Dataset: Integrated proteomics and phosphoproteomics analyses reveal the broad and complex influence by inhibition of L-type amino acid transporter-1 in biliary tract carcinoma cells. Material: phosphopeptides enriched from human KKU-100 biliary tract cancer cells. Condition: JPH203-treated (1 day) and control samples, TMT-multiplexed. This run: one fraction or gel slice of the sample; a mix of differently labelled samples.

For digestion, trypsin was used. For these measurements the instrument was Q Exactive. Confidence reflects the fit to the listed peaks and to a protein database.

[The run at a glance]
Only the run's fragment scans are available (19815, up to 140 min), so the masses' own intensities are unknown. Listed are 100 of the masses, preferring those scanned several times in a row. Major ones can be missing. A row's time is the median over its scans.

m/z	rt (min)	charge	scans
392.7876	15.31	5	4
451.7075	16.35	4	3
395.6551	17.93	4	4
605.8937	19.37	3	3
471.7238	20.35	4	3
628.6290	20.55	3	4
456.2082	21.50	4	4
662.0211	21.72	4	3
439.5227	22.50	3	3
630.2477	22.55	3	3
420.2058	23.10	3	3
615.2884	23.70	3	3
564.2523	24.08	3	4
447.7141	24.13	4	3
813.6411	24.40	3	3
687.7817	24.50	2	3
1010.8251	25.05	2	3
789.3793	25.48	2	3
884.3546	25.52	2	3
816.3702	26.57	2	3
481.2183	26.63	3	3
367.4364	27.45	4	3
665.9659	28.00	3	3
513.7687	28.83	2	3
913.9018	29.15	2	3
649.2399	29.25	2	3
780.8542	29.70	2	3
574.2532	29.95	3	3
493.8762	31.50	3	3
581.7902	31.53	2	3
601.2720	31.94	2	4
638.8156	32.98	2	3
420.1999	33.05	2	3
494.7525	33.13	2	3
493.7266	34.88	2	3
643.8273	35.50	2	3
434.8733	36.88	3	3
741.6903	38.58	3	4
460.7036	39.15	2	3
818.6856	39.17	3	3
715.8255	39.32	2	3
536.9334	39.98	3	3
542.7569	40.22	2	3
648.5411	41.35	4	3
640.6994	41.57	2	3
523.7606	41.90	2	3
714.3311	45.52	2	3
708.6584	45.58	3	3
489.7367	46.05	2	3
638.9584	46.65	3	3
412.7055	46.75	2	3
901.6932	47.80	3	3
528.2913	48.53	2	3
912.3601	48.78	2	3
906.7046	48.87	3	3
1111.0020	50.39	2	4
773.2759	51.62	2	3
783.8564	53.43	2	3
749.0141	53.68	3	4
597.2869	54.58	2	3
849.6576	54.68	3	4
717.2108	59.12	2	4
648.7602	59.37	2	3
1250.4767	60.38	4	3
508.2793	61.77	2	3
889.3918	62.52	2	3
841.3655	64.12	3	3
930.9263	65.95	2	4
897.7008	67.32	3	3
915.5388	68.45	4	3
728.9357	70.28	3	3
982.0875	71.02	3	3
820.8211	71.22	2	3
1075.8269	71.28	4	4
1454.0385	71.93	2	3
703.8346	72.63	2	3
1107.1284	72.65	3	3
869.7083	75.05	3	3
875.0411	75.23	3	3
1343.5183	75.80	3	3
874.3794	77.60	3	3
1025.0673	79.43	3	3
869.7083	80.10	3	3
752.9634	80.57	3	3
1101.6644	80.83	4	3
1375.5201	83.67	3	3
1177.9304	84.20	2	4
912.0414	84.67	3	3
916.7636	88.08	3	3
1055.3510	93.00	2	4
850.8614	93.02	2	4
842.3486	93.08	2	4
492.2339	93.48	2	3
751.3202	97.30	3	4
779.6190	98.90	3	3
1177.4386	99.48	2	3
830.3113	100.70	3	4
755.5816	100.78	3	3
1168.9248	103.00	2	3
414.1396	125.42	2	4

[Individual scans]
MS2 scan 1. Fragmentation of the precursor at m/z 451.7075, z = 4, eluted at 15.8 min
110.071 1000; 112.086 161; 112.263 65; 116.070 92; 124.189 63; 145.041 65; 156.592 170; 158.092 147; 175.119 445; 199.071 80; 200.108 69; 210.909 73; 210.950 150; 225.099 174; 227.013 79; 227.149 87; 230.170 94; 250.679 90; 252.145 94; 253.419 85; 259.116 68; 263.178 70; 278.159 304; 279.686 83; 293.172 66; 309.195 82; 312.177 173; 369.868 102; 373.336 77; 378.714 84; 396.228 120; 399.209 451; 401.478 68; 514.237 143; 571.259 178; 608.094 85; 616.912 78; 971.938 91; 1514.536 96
Sequence: [TMT6plex]-RRHES[Phospho]EEGDSHR [firm, 99%]
From: Pre-mRNA 3'-end-processing factor FIP1 (FIP1L1, Q6UN15)
Labelled peaks: imm(H) at 110.071; imm(R-NH3) at 112.086; y2²⁺ at 156.592; y1-NH3 at 158.092; y1 at 175.119; y3²⁺ at 200.108; int(SH) at 225.099; b3³⁺ at 227.149; cleaved tag at 230.170; b2-NH3²⁺ at 263.178; y2 at 312.177; b4-NH3²⁺ at 396.228; y3 at 399.209; y4 at 514.237; y5 at 571.259

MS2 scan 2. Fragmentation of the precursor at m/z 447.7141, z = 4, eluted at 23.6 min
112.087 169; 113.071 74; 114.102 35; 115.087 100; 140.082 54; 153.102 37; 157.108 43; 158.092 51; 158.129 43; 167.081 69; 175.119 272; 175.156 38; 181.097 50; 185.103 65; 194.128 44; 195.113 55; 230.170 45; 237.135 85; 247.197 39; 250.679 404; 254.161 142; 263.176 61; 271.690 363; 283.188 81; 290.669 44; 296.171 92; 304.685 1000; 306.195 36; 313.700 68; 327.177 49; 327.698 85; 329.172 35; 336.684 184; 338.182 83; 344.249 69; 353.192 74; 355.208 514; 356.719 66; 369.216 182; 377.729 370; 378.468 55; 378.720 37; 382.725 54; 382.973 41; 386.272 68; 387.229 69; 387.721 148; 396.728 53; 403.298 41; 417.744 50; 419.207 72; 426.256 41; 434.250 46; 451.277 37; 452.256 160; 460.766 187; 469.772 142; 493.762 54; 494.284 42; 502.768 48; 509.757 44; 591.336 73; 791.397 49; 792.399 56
Sequence: [TMT6plex]-RRET[Phospho]PS[Phospho]PRPM[Oxidation]R [firm, 99%]
From: Serine/arginine repetitive matrix protein 2 (SRRM2, Q9UQ35)
Labelled peaks: imm(R-NH3) at 112.087; y1-H2O at 157.108; y1-NH3 at 158.092; y1 at 175.119; cleaved tag at 230.170; b2-NH3²⁺ at 263.176; b2²⁺ at 271.690; y5-CH4SO²⁺ at 304.685; b3-NH3²⁺ at 327.698; y5²⁺ at 336.684; y3-CH4SO at 355.208; b4-H3PO4²⁺ at 377.729; b1 at 386.272; y3 at 419.207; b5-H3PO4²⁺ at 426.256; b6-H3PO4²⁺ at 509.757

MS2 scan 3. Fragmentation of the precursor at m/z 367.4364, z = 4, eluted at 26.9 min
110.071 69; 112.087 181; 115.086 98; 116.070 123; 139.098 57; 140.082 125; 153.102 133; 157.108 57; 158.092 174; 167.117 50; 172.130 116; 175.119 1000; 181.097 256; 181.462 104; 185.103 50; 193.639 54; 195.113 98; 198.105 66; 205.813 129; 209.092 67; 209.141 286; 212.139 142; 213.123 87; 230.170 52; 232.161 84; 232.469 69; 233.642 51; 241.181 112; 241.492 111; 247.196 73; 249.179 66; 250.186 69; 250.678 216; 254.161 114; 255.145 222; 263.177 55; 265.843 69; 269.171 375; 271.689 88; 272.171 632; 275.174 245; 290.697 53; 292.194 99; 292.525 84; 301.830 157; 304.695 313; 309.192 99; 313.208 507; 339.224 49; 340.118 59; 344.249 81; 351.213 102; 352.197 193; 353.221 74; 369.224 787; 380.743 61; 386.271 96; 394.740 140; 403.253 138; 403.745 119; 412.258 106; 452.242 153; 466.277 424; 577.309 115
Sequence: [TMT6plex]-RRT[Phospho]PT[Phospho]PPPR [firm, 99%]
From: Serine/arginine repetitive matrix protein 1 (SRRM1, Q8IYB3)
Labelled peaks: imm(R-NH3) at 112.087; y1-H2O at 157.108; y1-NH3 at 158.092; int(PP-CO) at 167.117; y1 at 175.119; b2³⁺ at 181.462; b1²⁺ at 193.639; int(PP) at 195.113; cleaved tag at 230.170; y4²⁺ at 233.642; y2-H2O at 254.161; y2-NH3 at 255.145; b2-NH3²⁺ at 263.177; b2²⁺ at 271.689; y2 at 272.171; b3-H3PO4²⁺ at 313.208; y3-H2O at 351.213; y3-NH3 at 352.197; y3 at 369.224; b1 at 386.271; b5-H3PO4²⁺ at 452.242; y4 at 466.277

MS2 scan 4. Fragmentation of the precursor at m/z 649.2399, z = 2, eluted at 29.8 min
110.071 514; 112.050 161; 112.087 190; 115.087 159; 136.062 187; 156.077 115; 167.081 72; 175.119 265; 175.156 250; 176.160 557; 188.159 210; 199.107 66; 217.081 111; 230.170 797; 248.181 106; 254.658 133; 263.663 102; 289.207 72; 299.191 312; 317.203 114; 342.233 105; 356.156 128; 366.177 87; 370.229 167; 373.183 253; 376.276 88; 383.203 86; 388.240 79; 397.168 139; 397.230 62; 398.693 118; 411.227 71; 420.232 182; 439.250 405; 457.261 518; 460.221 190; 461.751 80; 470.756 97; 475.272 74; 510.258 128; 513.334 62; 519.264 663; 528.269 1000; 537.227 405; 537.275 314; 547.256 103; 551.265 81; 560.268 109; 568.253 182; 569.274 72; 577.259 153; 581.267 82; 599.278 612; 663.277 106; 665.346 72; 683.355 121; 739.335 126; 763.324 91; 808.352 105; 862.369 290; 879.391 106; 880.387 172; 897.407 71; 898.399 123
Sequence: [TMT6plex]-S[Phospho]AS[Phospho]PERM[Oxidation]D [good, 90%]
From: Serine/arginine-rich splicing factor 7 (SRSF7, Q16629)
Labelled peaks: imm(R-NH3) at 112.087; y2-CH4SO at 217.081; cleaved tag at 230.170; b2-H3PO4 at 370.229; y3-CH4SO at 373.183; b1 at 397.168; b6-H3PO4²⁺ at 460.221; b3-H3PO4 at 537.227; y5-CH4SO at 599.278; y5 at 663.277; b5-H3PO4 at 763.324

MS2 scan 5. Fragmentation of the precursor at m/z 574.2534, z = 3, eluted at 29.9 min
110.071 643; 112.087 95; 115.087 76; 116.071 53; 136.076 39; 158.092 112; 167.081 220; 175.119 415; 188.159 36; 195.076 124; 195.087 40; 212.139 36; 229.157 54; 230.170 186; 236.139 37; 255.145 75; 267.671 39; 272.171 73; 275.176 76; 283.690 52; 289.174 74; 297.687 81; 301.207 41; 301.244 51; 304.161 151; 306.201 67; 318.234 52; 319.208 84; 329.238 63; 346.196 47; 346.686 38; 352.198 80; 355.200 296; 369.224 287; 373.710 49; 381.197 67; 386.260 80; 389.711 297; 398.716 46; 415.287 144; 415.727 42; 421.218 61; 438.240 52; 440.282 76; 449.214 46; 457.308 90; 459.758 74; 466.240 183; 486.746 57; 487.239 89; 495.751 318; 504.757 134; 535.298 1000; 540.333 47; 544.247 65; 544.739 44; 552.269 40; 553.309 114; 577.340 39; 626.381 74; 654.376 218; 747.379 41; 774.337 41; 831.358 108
Sequence: [TMT6plex]-ARHDS[Phospho]PDPS[Phospho]PPR [firm, 99%]
From: BUD13 homolog (BUD13, Q9BRD0)
Labelled peaks: imm(H) at 110.071; imm(R-NH3) at 112.087; y1-NH3 at 158.092; y1 at 175.119; b2²⁺ at 229.157; cleaved tag at 230.170; y2-NH3 at 255.145; y2 at 272.171; b3-NH3²⁺ at 289.174; b3²⁺ at 297.687; b1 at 301.207; b4-H2O²⁺ at 346.196; b4-NH3²⁺ at 346.686; y3-NH3 at 352.198; b4²⁺ at 355.200; y3 at 369.224; b5-H3PO4²⁺ at 389.711; b2-NH3 at 440.282; b2 at 457.308; b7-H3PO4²⁺ at 495.751; y5-H3PO4 at 535.298; b7²⁺ at 544.739; b3-NH3 at 577.340; y7-H3PO4 at 747.379

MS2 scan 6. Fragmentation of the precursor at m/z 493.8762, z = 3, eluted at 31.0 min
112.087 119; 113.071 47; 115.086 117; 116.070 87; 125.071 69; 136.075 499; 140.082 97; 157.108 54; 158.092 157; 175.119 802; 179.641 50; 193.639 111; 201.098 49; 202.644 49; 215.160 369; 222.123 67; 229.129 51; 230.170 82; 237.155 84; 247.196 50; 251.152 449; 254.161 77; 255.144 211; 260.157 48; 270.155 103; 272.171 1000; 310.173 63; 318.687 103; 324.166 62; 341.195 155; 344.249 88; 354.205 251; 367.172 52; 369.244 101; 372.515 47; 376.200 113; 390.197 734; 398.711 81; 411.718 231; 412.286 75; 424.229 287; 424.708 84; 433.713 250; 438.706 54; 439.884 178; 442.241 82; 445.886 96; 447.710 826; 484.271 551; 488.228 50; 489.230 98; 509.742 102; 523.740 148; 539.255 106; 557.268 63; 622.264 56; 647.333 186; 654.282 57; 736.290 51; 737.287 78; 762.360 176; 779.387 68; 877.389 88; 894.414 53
Sequence: [TMT6plex]-RDYDDM[Oxidation]S[Phospho]PR [firm, 99%]
From: Heterogeneous nuclear ribonucleoprotein K (HNRNPK, P61978)
Labelled peaks: imm(R-NH3) at 112.087; imm(Y) at 136.075; y1-H2O at 157.108; y1-NH3 at 158.092; y1 at 175.119; b1²⁺ at 193.639; cleaved tag at 230.170; b2²⁺ at 251.152; y2-H2O at 254.161; y2-NH3 at 255.144; y2 at 272.171; b3-NH3²⁺ at 324.166; y3-H3PO4 at 341.195; b4²⁺ at 390.197; b5-H2O²⁺ at 438.706; b5²⁺ at 447.710; b2-NH3 at 484.271; y4-H3PO4 at 488.228; b3-NH3 at 647.333; b4-NH3 at 762.360; b4 at 779.387; b5-NH3 at 877.389; b5 at 894.414

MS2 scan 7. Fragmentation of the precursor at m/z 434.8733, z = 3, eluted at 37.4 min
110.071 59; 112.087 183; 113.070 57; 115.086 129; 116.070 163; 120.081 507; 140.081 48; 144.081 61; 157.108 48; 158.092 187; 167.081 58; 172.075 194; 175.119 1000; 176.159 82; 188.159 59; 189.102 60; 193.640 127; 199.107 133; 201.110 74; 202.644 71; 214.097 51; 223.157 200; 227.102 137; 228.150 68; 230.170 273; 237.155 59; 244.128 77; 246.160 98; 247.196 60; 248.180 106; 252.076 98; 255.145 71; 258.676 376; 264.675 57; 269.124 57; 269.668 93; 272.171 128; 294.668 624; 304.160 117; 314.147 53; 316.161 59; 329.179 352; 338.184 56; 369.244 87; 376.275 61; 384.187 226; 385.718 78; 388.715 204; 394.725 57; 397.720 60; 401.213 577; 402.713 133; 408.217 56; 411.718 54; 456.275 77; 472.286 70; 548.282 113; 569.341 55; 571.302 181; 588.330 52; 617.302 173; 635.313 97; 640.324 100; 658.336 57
Sequence: [TMT6plex]-RSDS[Phospho]FPER [firm, 99%]
From: Negative elongation factor E (NELFE, P18615)
Labelled peaks: imm(R-NH3) at 112.087; imm(F) at 120.081; y1-H2O at 157.108; y1-NH3 at 158.092; y1 at 175.119; b1²⁺ at 193.640; int(PE-CO) at 199.107; y3²⁺ at 201.110; int(PE) at 227.102; b2-H2O²⁺ at 228.150; cleaved tag at 230.170; b2²⁺ at 237.155; b3²⁺ at 294.668; y2 at 304.160; b4-H3PO4²⁺ at 329.179; y3-NH3 at 384.187; y3 at 401.213; b5-H3PO4²⁺ at 402.713; b2-NH3 at 456.275; y4 at 548.282; b3-NH3 at 571.302; b3 at 588.330; y5-H3PO4 at 617.302

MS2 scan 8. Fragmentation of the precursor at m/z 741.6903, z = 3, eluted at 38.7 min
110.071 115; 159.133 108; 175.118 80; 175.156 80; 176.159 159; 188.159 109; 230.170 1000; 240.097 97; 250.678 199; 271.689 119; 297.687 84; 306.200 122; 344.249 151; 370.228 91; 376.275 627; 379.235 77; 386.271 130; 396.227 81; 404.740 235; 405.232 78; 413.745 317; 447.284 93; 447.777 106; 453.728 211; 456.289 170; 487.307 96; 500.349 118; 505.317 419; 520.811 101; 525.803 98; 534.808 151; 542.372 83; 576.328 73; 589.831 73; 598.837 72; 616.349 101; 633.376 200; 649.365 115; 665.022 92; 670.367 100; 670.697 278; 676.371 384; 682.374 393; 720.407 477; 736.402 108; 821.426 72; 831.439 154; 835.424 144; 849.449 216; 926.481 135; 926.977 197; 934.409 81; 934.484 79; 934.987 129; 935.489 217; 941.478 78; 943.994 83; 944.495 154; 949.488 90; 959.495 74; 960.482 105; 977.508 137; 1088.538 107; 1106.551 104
Sequence: [TMT6plex]-RRS[Phospho]QS[Phospho]IEQESQEK[TMT6plex] [fair, 65%] / [TMT6plex]-RRS[Phospho]QSIEQES[Phospho]QEK[TMT6plex] [speculative, 25%]
The peaks do not settle the modification site.
From: Pre-mRNA-splicing factor 38B (PRPF38B, Q5VTL8)
Labelled peaks for the leading candidate: cleaved tag at 230.170; b2²⁺ at 271.689; b3-H3PO4²⁺ at 306.200; b4-H3PO4²⁺ at 370.228; y1 at 376.275; b1 at 386.271; b5-H3PO4²⁺ at 453.728; y2-H2O at 487.307; y2 at 505.317; b2 at 542.372; y3-NH3 at 616.349; y3 at 633.376; y4 at 720.407; y5-H2O at 831.439; y5 at 849.449; y6-H2O at 959.495; y6-NH3 at 960.482; y6 at 977.508; y7-H2O at 1088.538; y7 at 1106.551

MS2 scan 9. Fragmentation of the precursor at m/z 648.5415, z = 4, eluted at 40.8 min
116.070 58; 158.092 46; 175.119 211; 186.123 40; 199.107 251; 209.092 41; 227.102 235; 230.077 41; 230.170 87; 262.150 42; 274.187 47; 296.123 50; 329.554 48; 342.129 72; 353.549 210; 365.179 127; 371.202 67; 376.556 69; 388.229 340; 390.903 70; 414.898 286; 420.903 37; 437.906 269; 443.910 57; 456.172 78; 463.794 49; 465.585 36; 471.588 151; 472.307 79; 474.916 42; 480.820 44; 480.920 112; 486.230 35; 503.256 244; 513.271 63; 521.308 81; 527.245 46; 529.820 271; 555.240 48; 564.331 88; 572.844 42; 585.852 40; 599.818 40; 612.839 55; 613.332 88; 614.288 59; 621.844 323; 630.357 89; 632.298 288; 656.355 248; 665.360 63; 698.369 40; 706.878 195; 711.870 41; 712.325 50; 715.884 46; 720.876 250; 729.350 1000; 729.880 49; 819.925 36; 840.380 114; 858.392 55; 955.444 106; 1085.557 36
Sequence: [TMT6plex]-RK[TMT6plex]AEDS[Phospho]DS[Phospho]EPEPEDNVR [firm, 99%]
From: 5'-3' exoribonuclease 2 (XRN2, Q9H0D6)
Labelled peaks: y1-NH3 at 158.092; y1 at 175.119; int(EP-CO) at 199.107; int(EP-H2O) at 209.092; int(EP) at 227.102; int(DN) at 230.077; cleaved tag at 230.170; y2 at 274.187; int(PED) at 342.129; b5³⁺ at 353.549; y6²⁺ at 365.179; y3-NH3 at 371.202; y3 at 388.229; int(PEDN) at 456.172; b4-NH3²⁺ at 463.794; b4²⁺ at 472.307; y4-NH3 at 486.230; y4 at 503.256; b5-NH3²⁺ at 521.308; b5²⁺ at 529.820; int(PEDNV) at 555.240; b6-H3PO4²⁺ at 564.331; y5-H2O at 614.288; b7-H3PO4²⁺ at 621.844; y5 at 632.298; y6-NH3 at 712.325; y6 at 729.350; y7-H2O at 840.380; y7 at 858.392; y8 at 955.444

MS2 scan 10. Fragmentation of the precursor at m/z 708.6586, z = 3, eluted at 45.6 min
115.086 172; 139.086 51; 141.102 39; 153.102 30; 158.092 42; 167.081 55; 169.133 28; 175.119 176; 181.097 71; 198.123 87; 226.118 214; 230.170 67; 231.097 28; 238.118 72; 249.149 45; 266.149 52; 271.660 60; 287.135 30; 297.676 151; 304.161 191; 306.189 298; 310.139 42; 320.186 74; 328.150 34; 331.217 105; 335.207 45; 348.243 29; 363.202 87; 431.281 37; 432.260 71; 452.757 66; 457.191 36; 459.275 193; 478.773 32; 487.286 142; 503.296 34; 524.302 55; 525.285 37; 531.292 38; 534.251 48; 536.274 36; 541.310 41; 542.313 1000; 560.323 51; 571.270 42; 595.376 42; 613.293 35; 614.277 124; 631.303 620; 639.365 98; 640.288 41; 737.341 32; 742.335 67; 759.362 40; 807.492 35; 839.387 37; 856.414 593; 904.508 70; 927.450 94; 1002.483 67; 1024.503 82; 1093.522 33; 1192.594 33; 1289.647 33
Sequence: [TMT6plex]-TQT[Phospho]PPVS[Phospho]PAPQPTEER [firm, 99%]
From: Src substrate cortactin (CTTN, Q14247)
Labelled peaks: y1-NH3 at 158.092; y1 at 175.119; int(PQ-CO) at 198.123; int(PQ) at 226.118; cleaved tag at 230.170; int(TE) at 231.097; int(PAP) at 266.149; y2-NH3 at 287.135; y2 at 304.161; int(PTE-H2O) at 310.139; int(PTE) at 328.150; b1 at 331.217; a2 at 431.281; int(PTEE) at 457.191; b2 at 459.275; y4 at 534.251; b3-H3PO4 at 542.313; y5-H2O at 613.293; y5-NH3 at 614.277; y5 at 631.303; b4-H3PO4 at 639.365; b3 at 640.288; b4 at 737.341; y6-NH3 at 742.335; y6 at 759.362; y7-NH3 at 839.387; y7 at 856.414; y8 at 927.450; b7-H3PO4 at 1002.483; y9 at 1024.503; y10-H3PO4 at 1093.522; y11-H3PO4 at 1192.594; y12-H3PO4 at 1289.647

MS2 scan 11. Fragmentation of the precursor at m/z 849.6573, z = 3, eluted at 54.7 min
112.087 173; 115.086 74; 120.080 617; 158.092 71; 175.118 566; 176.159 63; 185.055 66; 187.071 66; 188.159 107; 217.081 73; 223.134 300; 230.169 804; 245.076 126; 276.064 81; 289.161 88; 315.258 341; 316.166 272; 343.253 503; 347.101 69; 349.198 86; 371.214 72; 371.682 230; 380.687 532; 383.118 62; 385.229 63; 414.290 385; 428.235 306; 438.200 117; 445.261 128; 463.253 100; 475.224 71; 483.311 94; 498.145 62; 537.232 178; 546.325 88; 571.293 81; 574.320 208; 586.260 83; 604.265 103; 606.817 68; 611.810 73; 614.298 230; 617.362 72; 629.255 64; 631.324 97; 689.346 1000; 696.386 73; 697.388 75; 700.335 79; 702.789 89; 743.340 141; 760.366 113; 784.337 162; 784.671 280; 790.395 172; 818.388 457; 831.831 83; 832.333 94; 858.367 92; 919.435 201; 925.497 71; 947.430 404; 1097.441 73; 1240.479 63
Sequence: [TMT6plex]-IAC[Carbamidomethyl]DEEFS[Phospho]DS[Phospho]EDEGEGGRR [firm, 99%]
From: Histone deacetylase 2 (HDAC2, Q92769)
Labelled peaks: imm(R-NH3) at 112.087; imm(F) at 120.080; y1-NH3 at 158.092; y1 at 175.118; int(EG) at 187.071; int(DE-CO) at 217.081; y4²⁺ at 223.134; cleaved tag at 230.169; int(DE) at 245.076; int(C[Carbamidomethyl]D) at 276.064; a1 at 315.258; y6²⁺ at 316.166; b1 at 343.253; int(AC[Carbamidomethyl]D) at 347.101; y3-NH3 at 371.214; y7-H2O²⁺ at 371.682; y7²⁺ at 380.687; b2 at 414.290; y4-NH3 at 428.235; y8²⁺ at 438.200; y4 at 445.261; y10-H3PO4²⁺ at 537.232; a3 at 546.325; b3 at 574.320; y6-NH3 at 614.298; y6 at 631.324; b4 at 689.346; y7-NH3 at 743.340; y7 at 760.366; a5 at 790.395; b5 at 818.388; y8-NH3 at 858.367; a6 at 919.435; b6 at 947.430

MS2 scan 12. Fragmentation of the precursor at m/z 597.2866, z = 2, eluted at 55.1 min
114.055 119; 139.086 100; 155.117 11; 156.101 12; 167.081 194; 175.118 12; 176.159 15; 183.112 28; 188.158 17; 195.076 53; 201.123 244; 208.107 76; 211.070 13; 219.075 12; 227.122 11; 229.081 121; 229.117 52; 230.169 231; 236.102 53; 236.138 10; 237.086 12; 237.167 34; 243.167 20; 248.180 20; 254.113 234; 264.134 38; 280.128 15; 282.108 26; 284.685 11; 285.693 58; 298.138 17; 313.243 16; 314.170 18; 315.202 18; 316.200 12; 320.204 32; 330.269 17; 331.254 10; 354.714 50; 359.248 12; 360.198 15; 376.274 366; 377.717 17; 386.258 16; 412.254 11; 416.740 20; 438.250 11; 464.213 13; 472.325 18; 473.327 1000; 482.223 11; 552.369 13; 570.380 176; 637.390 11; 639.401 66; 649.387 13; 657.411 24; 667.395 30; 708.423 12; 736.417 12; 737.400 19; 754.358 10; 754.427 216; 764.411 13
Sequence: [Acetyl]-ADLDS[Phospho]PPK[TMT6plex] [firm, 99%]
From: Conserved oligomeric Golgi complex subunit 4 (COG4, Q9H9E3)
Labelled peaks: b1 at 114.055; int(DL-CO) at 201.123; b2-H2O at 211.070; b2 at 229.081; int(DL) at 229.117; cleaved tag at 230.169; a3 at 314.170; y4-H3PO4²⁺ at 320.204; y1-NH3 at 359.248; y1 at 376.274; y5-H3PO4²⁺ at 377.717; y2 at 473.327; y3-H2O at 552.369; y3 at 570.380; y4-H3PO4 at 639.401; y5-H3PO4 at 754.427

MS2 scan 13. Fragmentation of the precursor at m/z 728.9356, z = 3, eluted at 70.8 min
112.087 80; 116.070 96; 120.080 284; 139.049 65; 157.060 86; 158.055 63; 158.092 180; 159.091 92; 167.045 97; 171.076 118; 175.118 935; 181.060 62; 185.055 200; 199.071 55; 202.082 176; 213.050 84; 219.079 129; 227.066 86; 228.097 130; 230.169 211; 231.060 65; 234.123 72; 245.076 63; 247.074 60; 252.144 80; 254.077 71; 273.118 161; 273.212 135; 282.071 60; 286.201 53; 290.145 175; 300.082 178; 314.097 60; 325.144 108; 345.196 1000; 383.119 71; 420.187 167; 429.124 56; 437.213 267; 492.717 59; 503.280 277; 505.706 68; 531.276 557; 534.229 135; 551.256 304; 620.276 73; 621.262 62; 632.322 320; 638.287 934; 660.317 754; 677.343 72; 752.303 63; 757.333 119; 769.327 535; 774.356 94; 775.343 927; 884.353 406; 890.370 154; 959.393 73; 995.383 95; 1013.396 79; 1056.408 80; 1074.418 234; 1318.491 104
Sequence: [TMT6plex]-DWEDDS[Phospho]DEDMSNFDR [firm, 99%]
From: Prostaglandin E synthase 3 (PTGES3, Q15185)
Labelled peaks: imm(R-NH3) at 112.087; imm(F) at 120.080; y1-NH3 at 158.092; imm(W) at 159.091; y1 at 175.118; int(SN) at 202.082; int(MS) at 219.079; int(ED-H2O) at 227.066; cleaved tag at 230.169; int(DD) at 231.060; int(ED) at 245.076; int(DM) at 247.074; y2-NH3 at 273.118; y2 at 290.145; b1 at 345.196; y3-NH3 at 420.187; y3 at 437.213; a2 at 503.280; b2 at 531.276; y4-NH3 at 534.229; y4 at 551.256; y5-H2O at 620.276; y5-NH3 at 621.262; a3 at 632.322; y5 at 638.287; b3 at 660.317; y6-NH3 at 752.303; b4-H2O at 757.333; y6 at 769.327; b4 at 775.343; y7 at 884.353; b5 at 890.370; b6-H3PO4 at 959.393; y8-H2O at 995.383; y8 at 1013.396; b7-H3PO4 at 1074.418; b9-H3PO4 at 1318.491

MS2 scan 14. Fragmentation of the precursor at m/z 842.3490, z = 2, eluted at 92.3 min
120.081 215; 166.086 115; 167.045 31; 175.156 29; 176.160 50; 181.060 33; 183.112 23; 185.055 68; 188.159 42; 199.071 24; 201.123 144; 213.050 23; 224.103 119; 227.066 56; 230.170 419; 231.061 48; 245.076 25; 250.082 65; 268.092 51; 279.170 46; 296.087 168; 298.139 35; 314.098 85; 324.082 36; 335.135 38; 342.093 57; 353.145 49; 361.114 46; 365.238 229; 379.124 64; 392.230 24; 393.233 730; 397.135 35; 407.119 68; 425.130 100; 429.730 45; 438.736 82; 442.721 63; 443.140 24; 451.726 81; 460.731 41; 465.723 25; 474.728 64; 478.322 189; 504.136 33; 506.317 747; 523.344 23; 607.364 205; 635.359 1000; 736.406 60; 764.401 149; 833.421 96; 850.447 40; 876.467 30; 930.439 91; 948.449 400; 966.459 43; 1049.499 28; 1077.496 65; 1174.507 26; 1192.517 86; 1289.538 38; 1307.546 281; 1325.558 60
Sequence: [TMT6plex]-YLEES[Phospho]DEDDLF [firm, 99%]
From: DNA topoisomerase 2-alpha (TOP2A, P11388)
Labelled peaks: imm(F) at 120.081; y1 at 166.086; int(DE-H2O) at 227.066; cleaved tag at 230.170; int(DD) at 231.061; int(DE) at 245.076; y2 at 279.170; a1 at 365.238; b1 at 393.233; a2 at 478.322; b2 at 506.317; a3 at 607.364; b3 at 635.359; a4 at 736.406; b4 at 764.401; b5-H3PO4 at 833.421; b6-H3PO4 at 948.449; b7-H3PO4 at 1077.496; b8-H3PO4 at 1192.517; b9-H3PO4 at 1307.546

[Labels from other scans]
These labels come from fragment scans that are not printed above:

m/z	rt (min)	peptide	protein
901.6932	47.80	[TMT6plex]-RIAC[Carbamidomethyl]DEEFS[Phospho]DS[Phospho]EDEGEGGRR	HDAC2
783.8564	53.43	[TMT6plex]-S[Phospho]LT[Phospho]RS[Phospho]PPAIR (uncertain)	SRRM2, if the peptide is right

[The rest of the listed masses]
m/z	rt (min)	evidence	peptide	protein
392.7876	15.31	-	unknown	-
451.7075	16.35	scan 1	[TMT6plex]-RRHES[Phospho]EEGDSHR	FIP1L1
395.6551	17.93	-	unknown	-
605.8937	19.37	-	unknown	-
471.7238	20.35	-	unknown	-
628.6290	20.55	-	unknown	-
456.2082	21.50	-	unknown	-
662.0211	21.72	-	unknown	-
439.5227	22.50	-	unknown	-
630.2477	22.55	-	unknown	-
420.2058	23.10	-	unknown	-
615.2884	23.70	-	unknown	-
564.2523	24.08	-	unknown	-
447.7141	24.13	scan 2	[TMT6plex]-RRET[Phospho]PS[Phospho]PRPM[Oxidation]R	SRRM2
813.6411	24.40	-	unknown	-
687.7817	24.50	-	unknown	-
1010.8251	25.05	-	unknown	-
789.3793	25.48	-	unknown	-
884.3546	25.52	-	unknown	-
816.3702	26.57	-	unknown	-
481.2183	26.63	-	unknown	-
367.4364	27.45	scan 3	[TMT6plex]-RRT[Phospho]PT[Phospho]PPPR	SRRM1
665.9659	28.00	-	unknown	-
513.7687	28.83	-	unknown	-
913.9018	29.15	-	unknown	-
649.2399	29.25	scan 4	[TMT6plex]-S[Phospho]AS[Phospho]PERM[Oxidation]D	SRSF7
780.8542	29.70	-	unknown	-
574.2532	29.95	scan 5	[TMT6plex]-ARHDS[Phospho]PDPS[Phospho]PPR	BUD13
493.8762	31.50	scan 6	[TMT6plex]-RDYDDM[Oxidation]S[Phospho]PR	HNRNPK
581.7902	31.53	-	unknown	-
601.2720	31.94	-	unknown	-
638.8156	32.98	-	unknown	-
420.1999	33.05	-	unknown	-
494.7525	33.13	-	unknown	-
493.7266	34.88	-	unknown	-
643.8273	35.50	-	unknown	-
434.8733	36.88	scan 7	[TMT6plex]-RSDS[Phospho]FPER	NELFE
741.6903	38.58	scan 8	[TMT6plex]-RRS[Phospho]QS[Phospho]IEQESQEK[TMT6plex] (site uncertain)	PRPF38B
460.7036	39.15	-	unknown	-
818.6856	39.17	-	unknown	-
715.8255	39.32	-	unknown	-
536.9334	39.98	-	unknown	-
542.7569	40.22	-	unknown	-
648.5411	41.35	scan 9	[TMT6plex]-RK[TMT6plex]AEDS[Phospho]DS[Phospho]EPEPEDNVR	XRN2
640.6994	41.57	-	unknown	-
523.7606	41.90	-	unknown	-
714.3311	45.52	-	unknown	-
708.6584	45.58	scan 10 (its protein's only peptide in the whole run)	[TMT6plex]-TQT[Phospho]PPVS[Phospho]PAPQPTEER	CTTN (rests on one peptide)
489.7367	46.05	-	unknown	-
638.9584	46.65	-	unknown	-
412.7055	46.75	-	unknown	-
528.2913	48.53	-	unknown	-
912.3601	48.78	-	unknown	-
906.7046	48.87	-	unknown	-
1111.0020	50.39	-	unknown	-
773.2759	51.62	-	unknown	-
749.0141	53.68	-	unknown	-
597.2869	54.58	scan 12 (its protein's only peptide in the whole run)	[Acetyl]-ADLDS[Phospho]PPK[TMT6plex]	COG4 (rests on one peptide)
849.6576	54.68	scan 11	[TMT6plex]-IAC[Carbamidomethyl]DEEFS[Phospho]DS[Phospho]EDEGEGGRR	HDAC2
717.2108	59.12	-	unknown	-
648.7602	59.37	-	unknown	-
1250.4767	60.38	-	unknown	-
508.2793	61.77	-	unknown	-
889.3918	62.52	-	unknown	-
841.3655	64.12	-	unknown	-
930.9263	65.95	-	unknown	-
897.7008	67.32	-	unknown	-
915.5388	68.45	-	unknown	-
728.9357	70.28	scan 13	[TMT6plex]-DWEDDS[Phospho]DEDMSNFDR	PTGES3
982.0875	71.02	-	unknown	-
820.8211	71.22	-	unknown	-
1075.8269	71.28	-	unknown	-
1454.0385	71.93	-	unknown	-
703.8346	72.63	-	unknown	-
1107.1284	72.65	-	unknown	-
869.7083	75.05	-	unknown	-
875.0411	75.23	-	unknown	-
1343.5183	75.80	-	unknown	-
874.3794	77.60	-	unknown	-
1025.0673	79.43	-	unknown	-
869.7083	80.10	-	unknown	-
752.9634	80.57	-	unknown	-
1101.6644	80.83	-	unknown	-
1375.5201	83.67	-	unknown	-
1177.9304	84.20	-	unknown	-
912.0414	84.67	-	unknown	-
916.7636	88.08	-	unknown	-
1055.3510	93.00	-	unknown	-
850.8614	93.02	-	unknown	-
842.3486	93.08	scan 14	[TMT6plex]-YLEES[Phospho]DEDDLF	TOP2A
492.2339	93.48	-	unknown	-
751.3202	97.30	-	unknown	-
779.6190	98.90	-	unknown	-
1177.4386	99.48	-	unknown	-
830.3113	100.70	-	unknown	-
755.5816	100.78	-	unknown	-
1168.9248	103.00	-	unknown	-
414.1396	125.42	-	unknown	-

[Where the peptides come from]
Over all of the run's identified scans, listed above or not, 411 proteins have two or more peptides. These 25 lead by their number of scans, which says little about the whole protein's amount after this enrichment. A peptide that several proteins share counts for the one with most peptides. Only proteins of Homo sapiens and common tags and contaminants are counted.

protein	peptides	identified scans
Calnexin (CANX, P27824)	10	216
Serine/arginine repetitive matrix protein 2 (SRRM2, Q9UQ35)	61	185
Serine/arginine repetitive matrix protein 1 (SRRM1, Q8IYB3)	25	102
Heat shock protein HSP 90-beta (HSP90AB1, P08238) (or a close relative)	8	69
Nucleolin (NCL, P19338)	8	69
Eukaryotic translation initiation factor 4B (EIF4B, P23588)	12	44
BUD13 homolog (BUD13, Q9BRD0)	12	40
Heterogeneous nuclear ribonucleoprotein K (HNRNPK, P61978)	4	35
RNA-binding motif protein, X chromosome (RBMX, P38159)	7	34
Prostaglandin E synthase 3 (PTGES3, Q15185)	4	33
RNA-binding protein Raly (RALY, Q9UKM9)	2	33
Nuclear ubiquitous casein and cyclin-dependent kinase substrate 1 (NUCKS1, Q9H1E3)	9	29
Myosin-9 (MYH9, P35579)	8	28
Nucleophosmin (NPM1, P06748)	11	27
Protein IWS1 homolog (IWS1, Q96ST2)	12	24
Bcl-2-associated transcription factor 1 (BCLAF1, Q9NYF8)	9	24
Pre-mRNA 3'-end-processing factor FIP1 (FIP1L1, Q6UN15)	7	24
DNA replication licensing factor MCM2 (MCM2, P49736)	6	24
Microfibrillar-associated protein 1 (MFAP1, P55081)	5	24
Zinc finger CCCH domain-containing protein 18 (ZC3H18, Q86VM9)	11	23
RNA-binding protein 12B (RBM12B, Q8IXT5)	10	23
DNA replication licensing factor MCM3 (MCM3, P25205)	7	23
Pinin (PNN, Q9H307)	7	23
GTP-binding protein 4 (GTPBP4, Q9BZE4)	3	23
ATP-dependent RNA helicase DDX54 (DDX54, Q8TDD1)	5	22